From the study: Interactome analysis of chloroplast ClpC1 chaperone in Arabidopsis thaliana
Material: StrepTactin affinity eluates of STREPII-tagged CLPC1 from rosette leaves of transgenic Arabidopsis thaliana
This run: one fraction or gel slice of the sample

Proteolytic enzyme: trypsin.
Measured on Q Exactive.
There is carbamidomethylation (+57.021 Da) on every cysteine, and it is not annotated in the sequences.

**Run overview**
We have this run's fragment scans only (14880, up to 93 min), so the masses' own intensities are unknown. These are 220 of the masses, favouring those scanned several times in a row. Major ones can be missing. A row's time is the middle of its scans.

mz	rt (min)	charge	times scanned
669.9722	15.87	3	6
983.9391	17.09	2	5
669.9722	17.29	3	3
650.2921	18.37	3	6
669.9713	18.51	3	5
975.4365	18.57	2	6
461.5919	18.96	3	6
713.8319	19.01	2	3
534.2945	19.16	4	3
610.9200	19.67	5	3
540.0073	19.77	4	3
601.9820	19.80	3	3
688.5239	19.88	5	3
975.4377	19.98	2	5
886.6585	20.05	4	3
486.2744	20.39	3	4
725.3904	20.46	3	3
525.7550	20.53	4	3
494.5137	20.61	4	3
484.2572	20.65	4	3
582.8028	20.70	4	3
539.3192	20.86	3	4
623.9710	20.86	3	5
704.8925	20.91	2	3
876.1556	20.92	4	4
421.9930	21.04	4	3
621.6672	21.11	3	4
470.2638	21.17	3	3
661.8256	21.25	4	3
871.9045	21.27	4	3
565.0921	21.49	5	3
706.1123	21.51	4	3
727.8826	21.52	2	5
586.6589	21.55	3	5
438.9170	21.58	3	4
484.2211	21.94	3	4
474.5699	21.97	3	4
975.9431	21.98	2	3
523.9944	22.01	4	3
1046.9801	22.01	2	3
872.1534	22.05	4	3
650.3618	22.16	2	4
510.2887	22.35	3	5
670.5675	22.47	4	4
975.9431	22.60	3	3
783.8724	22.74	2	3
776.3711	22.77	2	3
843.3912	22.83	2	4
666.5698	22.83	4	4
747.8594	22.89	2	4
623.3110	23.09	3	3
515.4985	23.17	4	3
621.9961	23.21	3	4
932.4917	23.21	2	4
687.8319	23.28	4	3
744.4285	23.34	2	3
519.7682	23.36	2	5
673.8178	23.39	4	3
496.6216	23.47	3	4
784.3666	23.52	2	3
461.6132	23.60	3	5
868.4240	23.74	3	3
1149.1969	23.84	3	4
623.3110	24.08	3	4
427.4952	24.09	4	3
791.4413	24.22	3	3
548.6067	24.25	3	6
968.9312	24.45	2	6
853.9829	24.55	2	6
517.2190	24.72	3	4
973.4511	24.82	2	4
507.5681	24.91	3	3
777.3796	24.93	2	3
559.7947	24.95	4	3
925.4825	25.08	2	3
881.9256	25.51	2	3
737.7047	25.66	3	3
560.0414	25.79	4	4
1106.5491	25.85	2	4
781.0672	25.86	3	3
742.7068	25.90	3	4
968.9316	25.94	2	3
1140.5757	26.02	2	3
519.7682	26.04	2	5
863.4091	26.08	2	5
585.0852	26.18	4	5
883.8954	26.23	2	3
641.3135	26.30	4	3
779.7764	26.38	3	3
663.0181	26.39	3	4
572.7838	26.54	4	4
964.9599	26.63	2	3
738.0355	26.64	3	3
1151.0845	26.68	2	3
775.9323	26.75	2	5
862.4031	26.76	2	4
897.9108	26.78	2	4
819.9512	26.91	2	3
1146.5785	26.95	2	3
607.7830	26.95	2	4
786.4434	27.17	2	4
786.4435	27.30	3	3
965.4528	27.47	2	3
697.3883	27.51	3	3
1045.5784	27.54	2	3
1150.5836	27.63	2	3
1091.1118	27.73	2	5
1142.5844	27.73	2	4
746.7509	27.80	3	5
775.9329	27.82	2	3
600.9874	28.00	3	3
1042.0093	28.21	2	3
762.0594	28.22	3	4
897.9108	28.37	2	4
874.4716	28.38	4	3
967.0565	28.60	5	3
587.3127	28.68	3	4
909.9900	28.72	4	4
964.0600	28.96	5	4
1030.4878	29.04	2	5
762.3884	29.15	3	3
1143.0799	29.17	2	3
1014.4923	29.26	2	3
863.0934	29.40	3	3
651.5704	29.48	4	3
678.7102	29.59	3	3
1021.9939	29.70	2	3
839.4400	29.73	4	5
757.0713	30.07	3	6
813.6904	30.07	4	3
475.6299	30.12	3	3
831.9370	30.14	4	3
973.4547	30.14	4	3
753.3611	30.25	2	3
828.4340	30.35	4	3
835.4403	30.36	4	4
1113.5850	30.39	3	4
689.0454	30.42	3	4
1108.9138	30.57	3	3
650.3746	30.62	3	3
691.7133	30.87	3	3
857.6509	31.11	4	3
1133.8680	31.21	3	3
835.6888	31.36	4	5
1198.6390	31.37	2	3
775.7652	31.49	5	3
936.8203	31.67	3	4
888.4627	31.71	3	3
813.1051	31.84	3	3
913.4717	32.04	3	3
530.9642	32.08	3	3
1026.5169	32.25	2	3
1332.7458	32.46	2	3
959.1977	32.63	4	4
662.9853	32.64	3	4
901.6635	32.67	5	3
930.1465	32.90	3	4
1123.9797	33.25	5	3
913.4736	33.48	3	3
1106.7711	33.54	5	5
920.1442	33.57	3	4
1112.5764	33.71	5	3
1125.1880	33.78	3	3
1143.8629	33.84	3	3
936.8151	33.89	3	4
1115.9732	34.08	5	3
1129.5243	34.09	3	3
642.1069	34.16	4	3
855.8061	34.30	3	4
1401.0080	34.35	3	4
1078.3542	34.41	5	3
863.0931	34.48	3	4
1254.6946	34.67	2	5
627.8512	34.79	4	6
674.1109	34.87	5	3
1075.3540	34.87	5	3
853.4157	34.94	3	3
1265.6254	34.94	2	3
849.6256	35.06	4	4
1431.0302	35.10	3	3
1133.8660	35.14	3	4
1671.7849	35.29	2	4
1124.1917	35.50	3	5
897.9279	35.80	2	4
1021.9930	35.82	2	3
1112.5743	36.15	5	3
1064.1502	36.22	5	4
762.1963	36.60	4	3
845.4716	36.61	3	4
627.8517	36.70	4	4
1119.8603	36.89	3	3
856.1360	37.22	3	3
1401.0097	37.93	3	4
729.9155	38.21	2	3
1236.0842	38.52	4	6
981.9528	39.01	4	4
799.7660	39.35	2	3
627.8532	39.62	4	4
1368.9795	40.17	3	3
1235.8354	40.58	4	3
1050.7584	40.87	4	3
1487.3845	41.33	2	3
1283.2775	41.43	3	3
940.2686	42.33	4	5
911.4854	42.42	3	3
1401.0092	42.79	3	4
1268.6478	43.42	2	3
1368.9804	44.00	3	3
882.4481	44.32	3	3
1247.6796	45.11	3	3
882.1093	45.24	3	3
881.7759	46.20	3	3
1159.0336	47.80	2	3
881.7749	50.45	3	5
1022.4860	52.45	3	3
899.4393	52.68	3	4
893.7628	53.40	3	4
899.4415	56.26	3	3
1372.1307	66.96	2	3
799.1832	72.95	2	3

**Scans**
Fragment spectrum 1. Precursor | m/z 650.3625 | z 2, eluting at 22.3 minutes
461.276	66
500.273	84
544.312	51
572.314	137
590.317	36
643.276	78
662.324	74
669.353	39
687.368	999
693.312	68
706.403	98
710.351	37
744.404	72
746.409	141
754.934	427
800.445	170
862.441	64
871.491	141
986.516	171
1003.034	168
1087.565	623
Fragment ions:
ion	m/z
y5	461.276
b5	500.273
y6	590.317
y7-H2O	669.353
y7	687.368
y8	800.445
y9	871.491
y10	986.516
y11	1087.565
Top candidate: VITDAIPETVGGK - firm
From: Delta-1-pyrroline-5-carboxylate synthase A (P5CSA, P54887) (or a close relative)

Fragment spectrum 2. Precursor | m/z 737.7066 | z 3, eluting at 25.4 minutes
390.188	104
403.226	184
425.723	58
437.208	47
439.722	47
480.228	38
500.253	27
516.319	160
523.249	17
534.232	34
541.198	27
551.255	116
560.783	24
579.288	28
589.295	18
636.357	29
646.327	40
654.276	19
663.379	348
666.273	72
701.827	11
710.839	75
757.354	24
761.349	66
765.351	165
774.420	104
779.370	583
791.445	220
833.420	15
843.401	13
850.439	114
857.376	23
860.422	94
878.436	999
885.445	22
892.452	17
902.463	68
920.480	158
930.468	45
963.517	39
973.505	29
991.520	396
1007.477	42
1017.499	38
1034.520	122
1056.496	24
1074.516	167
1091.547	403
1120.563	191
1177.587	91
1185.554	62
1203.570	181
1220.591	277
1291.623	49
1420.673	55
Fragment ions:
ion	m/z
b7++	390.188
y4	403.226
b4	437.208
b8++	439.722
y5	516.319
b5-NH3	534.232
b5	551.255
b10++	560.783
b11++	589.295
b12++	646.327
y6	663.379
b13-H2O++	701.827
b13++	710.839
b7-H2O	761.349
y7-NH3	774.420
b7	779.370
y7	791.445
a8	850.439
b8-H2O	860.422
b8	878.436
y8-H2O	902.463
y8	920.480
b9-H2O	973.505
b9	991.520
y9-NH3	1017.499
y9	1034.520
y10-NH3	1074.516
y10	1091.547
b10	1120.563
b11	1177.587
y11-NH3	1203.570
y11	1220.591
b12	1291.623
b13	1420.673
Top candidate: LGEHNIDVLEGNEQFINAAK - firm
From: Trypsin (P00761, Sus scrofa), a common contaminant

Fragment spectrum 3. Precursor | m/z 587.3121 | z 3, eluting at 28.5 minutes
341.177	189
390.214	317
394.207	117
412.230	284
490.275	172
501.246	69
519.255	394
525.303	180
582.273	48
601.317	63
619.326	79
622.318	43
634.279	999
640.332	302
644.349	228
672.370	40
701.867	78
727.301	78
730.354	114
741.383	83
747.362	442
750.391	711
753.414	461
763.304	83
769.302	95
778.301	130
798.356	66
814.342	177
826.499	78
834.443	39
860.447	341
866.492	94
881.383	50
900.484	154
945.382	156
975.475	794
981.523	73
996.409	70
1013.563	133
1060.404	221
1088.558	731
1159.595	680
Fragment ions:
ion	m/z
y5-H2O	501.246
y5	519.255
PDKAI internal	525.303
y6	634.279
PDKAID internal	640.332
y12++	644.349
b6	672.370
y13++	701.867
b14-NH3++	741.383
y7	747.362
y14++	750.391
y8	860.447
b8	900.484
y9	975.475
b9	1013.563
y10	1088.558
y11	1159.595
Top candidate: FLPDKAIDLIDEAGSR - firm
From: Chaperone protein ClpC1, chloroplastic (CLPC1, Q9FI56) (or a close relative)

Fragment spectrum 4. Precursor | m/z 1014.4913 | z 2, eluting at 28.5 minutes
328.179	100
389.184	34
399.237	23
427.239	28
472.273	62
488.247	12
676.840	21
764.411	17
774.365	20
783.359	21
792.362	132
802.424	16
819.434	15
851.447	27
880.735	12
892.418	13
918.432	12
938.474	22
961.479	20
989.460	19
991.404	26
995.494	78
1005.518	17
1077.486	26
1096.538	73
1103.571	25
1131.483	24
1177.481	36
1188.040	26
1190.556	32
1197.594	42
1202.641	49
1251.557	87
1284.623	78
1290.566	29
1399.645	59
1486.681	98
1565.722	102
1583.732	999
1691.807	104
Fragment ions:
ion	m/z
b4-H2O	427.239
y6	764.411
y15-H2O++	783.359
y15++	792.362
y7	851.447
y17++	892.418
y8	938.474
y9	995.494
y10	1096.538
y11	1197.594
y12	1284.623
y13	1399.645
y14	1486.681
y15-H2O	1565.722
y15	1583.732
Top candidate: LMTVPSDSTTGSSGNWLFK - firm
From: 26S proteasome non-ATPase regulatory subunit 2 homolog A (RPN1A, Q9SIV2)

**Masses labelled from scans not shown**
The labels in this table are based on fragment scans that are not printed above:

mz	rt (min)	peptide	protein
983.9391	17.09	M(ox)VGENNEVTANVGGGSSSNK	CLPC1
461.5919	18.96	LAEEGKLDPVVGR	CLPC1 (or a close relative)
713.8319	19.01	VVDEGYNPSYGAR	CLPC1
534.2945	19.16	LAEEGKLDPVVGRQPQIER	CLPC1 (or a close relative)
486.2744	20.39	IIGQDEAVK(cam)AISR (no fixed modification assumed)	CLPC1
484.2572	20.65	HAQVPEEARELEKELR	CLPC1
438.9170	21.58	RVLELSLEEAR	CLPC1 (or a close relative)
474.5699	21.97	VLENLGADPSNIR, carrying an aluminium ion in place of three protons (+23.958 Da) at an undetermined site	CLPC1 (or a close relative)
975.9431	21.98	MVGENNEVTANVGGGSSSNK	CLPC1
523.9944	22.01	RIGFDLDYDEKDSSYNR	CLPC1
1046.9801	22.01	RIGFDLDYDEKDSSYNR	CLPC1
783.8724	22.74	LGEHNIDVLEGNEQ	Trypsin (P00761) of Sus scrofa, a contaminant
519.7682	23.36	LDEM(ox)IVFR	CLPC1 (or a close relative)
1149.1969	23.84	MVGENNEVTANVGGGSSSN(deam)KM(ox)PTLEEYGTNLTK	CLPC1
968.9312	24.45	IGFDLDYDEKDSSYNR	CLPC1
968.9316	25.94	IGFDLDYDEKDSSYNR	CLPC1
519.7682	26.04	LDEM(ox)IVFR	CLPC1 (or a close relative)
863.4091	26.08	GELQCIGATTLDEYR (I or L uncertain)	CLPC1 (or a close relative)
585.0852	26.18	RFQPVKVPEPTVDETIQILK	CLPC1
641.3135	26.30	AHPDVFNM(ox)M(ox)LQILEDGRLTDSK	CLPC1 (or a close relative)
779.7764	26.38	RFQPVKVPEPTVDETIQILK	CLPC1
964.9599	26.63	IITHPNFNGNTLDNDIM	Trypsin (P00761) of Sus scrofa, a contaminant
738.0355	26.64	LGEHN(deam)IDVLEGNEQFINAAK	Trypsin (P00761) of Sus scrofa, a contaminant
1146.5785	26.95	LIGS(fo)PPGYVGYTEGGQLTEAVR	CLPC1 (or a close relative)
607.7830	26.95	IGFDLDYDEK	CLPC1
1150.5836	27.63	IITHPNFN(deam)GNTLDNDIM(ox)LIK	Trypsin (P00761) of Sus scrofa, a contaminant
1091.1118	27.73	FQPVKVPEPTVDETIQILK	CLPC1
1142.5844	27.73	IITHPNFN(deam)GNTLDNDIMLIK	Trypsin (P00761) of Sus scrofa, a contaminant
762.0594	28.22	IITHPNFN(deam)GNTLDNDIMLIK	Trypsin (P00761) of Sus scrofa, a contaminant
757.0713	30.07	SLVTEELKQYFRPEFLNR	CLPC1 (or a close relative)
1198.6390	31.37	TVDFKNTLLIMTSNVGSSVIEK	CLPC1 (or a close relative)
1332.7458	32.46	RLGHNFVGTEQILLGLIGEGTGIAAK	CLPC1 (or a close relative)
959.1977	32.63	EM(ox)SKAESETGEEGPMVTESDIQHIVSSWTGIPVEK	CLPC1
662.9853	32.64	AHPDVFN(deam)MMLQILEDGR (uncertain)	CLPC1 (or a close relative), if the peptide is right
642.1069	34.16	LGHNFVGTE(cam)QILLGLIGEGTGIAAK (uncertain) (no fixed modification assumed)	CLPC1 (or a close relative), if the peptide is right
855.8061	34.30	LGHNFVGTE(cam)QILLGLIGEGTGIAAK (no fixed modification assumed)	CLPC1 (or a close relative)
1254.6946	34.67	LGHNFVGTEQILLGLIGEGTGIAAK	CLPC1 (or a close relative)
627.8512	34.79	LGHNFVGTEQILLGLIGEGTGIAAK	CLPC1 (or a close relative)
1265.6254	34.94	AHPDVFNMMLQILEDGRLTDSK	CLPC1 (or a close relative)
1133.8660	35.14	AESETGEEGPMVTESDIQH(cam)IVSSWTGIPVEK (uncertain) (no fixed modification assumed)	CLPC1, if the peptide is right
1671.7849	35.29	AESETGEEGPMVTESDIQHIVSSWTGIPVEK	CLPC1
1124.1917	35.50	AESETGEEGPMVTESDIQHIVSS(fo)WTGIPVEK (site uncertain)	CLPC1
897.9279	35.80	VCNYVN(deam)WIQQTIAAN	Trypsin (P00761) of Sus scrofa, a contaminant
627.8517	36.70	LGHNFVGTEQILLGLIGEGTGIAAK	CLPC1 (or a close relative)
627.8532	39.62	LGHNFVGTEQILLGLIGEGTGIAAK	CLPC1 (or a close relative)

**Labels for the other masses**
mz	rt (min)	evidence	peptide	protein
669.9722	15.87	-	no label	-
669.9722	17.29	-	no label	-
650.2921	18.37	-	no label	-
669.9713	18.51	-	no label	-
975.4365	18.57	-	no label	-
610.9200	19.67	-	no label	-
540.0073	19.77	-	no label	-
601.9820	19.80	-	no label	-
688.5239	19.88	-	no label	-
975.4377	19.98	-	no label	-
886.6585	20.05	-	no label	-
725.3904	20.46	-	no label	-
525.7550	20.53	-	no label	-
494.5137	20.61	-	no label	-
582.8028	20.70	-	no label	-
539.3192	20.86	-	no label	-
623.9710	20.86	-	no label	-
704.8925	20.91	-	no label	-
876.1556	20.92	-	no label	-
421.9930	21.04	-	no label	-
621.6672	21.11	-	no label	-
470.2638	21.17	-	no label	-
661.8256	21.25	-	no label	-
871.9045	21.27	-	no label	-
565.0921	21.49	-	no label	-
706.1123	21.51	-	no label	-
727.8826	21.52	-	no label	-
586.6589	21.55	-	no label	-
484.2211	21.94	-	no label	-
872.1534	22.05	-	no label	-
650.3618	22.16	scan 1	VITDAIPETVGGK	P5CSA (or a close relative)
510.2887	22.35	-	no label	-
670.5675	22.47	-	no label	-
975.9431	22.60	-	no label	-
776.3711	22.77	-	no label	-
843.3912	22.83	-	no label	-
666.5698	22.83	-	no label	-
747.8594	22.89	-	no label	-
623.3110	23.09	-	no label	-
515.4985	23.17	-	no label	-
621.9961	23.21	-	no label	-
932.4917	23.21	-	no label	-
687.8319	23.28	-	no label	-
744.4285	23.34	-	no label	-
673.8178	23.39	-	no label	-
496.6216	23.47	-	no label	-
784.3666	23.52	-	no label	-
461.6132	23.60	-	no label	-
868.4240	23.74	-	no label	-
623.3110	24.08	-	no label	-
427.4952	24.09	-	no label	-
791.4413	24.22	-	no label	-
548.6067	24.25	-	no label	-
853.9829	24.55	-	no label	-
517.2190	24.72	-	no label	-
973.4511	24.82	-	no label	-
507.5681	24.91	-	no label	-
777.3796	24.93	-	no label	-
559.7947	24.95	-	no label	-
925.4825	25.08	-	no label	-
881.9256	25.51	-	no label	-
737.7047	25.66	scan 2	LGEHNIDVLEGNEQFINAAK	Trypsin (P00761) of Sus scrofa, a contaminant
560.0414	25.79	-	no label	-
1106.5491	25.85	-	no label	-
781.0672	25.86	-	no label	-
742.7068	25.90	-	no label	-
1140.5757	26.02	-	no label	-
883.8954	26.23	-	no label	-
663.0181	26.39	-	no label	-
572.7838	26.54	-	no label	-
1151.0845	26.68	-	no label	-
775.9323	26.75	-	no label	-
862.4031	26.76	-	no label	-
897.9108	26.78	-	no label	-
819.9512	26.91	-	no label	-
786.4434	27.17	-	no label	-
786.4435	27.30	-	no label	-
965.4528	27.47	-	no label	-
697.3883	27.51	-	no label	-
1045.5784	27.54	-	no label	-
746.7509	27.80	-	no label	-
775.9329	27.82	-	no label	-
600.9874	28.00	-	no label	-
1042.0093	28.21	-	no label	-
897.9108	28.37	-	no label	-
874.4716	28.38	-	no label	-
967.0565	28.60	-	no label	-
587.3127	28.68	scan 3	FLPDKAIDLIDEAGSR	CLPC1 (or a close relative)
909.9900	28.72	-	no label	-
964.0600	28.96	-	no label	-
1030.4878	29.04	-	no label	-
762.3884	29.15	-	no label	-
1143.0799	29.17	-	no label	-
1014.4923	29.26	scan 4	LMTVPSDSTTGSSGNWLFK	RPN1A
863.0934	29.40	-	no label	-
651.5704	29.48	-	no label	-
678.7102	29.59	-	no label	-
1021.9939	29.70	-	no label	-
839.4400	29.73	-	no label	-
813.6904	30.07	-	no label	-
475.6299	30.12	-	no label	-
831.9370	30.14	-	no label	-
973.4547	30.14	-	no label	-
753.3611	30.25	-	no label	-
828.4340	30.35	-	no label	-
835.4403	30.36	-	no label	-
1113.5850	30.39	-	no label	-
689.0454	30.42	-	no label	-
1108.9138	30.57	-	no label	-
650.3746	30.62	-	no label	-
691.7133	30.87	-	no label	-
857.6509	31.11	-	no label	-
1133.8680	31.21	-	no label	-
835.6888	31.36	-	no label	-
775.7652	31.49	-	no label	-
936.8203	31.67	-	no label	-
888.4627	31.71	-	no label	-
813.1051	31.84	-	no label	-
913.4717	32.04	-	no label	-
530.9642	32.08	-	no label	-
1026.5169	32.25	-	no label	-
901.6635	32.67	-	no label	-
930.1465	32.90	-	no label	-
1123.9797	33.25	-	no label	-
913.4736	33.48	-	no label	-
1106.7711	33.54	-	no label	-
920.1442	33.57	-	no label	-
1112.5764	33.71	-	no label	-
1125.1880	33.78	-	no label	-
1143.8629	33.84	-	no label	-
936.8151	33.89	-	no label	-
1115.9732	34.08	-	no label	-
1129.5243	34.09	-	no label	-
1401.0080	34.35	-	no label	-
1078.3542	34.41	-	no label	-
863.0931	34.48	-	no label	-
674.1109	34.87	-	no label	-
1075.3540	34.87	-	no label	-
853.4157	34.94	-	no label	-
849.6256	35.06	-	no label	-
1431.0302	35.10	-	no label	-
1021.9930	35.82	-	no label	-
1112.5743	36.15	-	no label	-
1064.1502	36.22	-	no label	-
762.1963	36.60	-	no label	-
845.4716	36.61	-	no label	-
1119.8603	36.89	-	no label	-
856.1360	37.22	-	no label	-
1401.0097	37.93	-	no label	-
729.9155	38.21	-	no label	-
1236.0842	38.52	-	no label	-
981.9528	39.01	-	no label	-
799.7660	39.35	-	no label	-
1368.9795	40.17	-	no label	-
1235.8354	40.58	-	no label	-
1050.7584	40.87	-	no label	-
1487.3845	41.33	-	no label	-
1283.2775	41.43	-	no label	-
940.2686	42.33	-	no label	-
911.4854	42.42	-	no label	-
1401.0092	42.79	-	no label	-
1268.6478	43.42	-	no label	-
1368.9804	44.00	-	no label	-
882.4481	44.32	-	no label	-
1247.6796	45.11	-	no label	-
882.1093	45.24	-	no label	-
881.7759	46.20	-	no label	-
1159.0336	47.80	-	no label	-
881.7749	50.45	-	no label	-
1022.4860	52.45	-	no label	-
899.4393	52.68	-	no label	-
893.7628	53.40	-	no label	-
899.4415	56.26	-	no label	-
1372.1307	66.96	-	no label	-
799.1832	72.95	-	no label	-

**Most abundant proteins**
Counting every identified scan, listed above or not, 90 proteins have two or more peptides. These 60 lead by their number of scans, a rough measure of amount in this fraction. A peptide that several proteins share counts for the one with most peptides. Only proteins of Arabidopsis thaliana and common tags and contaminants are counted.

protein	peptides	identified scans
Chaperone protein ClpC1, chloroplastic (CLPC1, Q9FI56)	179	2916
Trypsin (P00761, Sus scrofa), a common contaminant	19	73
Elongation factor 2 (LOS1, Q9ASR1)	24	41
Heat shock protein 90-5, chloroplastic (HSP90-5, Q9SIF2)	30	40
Chaperone protein ClpC2, chloroplastic (CLPC2, Q9SXJ7)	15	27
Heat shock protein 90-2 (HSP90-2, P55737) (or a close relative)	17	25
5-methyltetrahydropteroyltriglutamate--homocysteine methyltransferase 1 (MS1, O50008)	15	22
Heat shock 70 kDa protein 6, chloroplastic (HSP70-6, Q9STW6)	13	20
Ribulose bisphosphate carboxylase/oxygenase activase, chloroplastic (RCA, P10896)	11	20
Lipoxygenase 2, chloroplastic (LOX2, P38418)	14	19
26S proteasome non-ATPase regulatory subunit 2 homolog A (RPN1A, Q9SIV2)	11	17
Chaperone protein ClpD, chloroplastic (CLPD, P42762)	15	16
Elongation factor G, chloroplastic (CPEFG, Q9SI75)	13	15
Coatomer subunit gamma (At4g34450, Q0WW26)	12	14
Delta-1-pyrroline-5-carboxylate synthase A (P5CSA, P54887)	11	14
Acetyl-coenzyme A carboxylase carboxyl transferase subunit alpha, chloroplastic (CAC3, Q9LD43)	12	13
Cell division control protein 48 homolog A (CDC48A, P54609)	11	13
Transketolase-1, chloroplastic (TKL-1, Q8RWV0)	9	11
Alpha-glucan phosphorylase 2, cytosolic (PHS2, Q9SD76)	8	9
Tubulin beta-4 chain (TUBB4, P24636) (or a close relative)	7	9
Elongation factor Tu, chloroplastic (TUFA, P17745)	5	9
Protein EXECUTER 1, chloroplastic (EX1, Q93YW0)	7	8
Subtilisin-like protease SBT1.7 (SBT1.7, O65351)	7	8
Subtilisin-like protease SBT1.8 (SBT1.8, Q9ZUF6)	7	8
Glyceraldehyde-3-phosphate dehydrogenase GAPC2, cytosolic (GAPC2, Q9FX54)	7	7
Alpha-amylase 3, chloroplastic (AMY3, Q94A41)	6	7
Maltase (AT9943_LOCUS18913, A0A7G2FDZ4)	5	7
Chaperone protein ClpB3, chloroplastic (CLPB3, Q9LF37)	6	6
Ribulose bisphosphate carboxylase large chain (rbcL, O03042)	6	6
4-hydroxy-3-methylbut-2-en-1-yl diphosphate synthase (ferredoxin), chloroplastic (ISPG, F4K0E8)	6	6
AT5G66420 protein (At5g66420, Q9FJZ7)	6	6
At4g22010 (SKS4, O65449)	6	6
Magnesium-chelatase subunit ChlD, chloroplastic (CHLD, Q9SJE1)	5	6
DEAD-box ATP-dependent RNA helicase 3, chloroplastic (RH3, Q8L7S8)	4	6
Probable acyl-CoA dehydrogenase IBR3 (IBR3, Q8RWZ3)	5	5
2-oxoglutarate dehydrogenase, mitochondrial (At3g55410, F4IWV2)	5	5
Elongation factor 1-alpha 1 (A1, P0DH99)	4	5
Glycine dehydrogenase (decarboxylating) 1, mitochondrial (GLDP1, Q94B78)	4	5
Keratin, type I cytoskeletal 10 (KRT10, P13645, Homo sapiens), a common contaminant	4	5
phosphoglucomutase (alpha-D-glucose-1,6-bisphosphate-dependent) (AT9943_LOCUS2029, A0A7G2DSK9)	4	5
T6K12.12 protein (T6K12.12, Q9M8Y2)	4	5
Alanine-tRNA ligase, putative (DUF760) (At1g48450, Q9LP80)	4	5
Heat shock protein 90-6, mitochondrial (HSP90-6, F4JFN3)	4	4
Coatomer subunit beta-1 (At4g31480, Q9SV21) (or a close relative)	4	4
Alanine--tRNA ligase (ALATS, P36428)	4	4
ATP synthase subunit alpha, chloroplastic (atpA, P56757)	4	4
Long chain acyl-CoA synthetase 4 (LACS4, Q9T0A0)	4	4
Glyceraldehyde-3-phosphate dehydrogenase GAPA1, chloroplastic (GAPA1, P25856)	4	4
Actin-2 (ACT2, Q96292) (or a close relative)	4	4
Sucrose synthase 1 (SUS1, P49040)	4	4
Eukaryotic initiation factor 4A-1 (EIF4A1, P41376) (or a close relative)	3	4
Leucine--tRNA ligase, cytoplasmic (At1g09620, F4I116)	3	4
Importin subunit beta-1 (KPNB1, Q9FJD4)	3	4
Keratin, type II cytoskeletal 2 epidermal (KRT2, P35908, Homo sapiens), a common contaminant	3	4
Exportin-2 (CAS, Q9ZPY7)	2	4
Protein transport protein SEC31 homolog B (SEC31B, Q8L611)	3	3
Protein TIC110, chloroplastic (TIC110, Q8LPR9)	3	3
Beta-adaptin-like protein B (BETAB-AD, Q9SUS3) (or a close relative)	3	3
Heat shock 70 kDa protein 7, chloroplastic (HSP70-7, Q9LTX9)	3	3
Phosphoglycerate kinase 1, chloroplastic (PGK1, Q9LD57)	3	3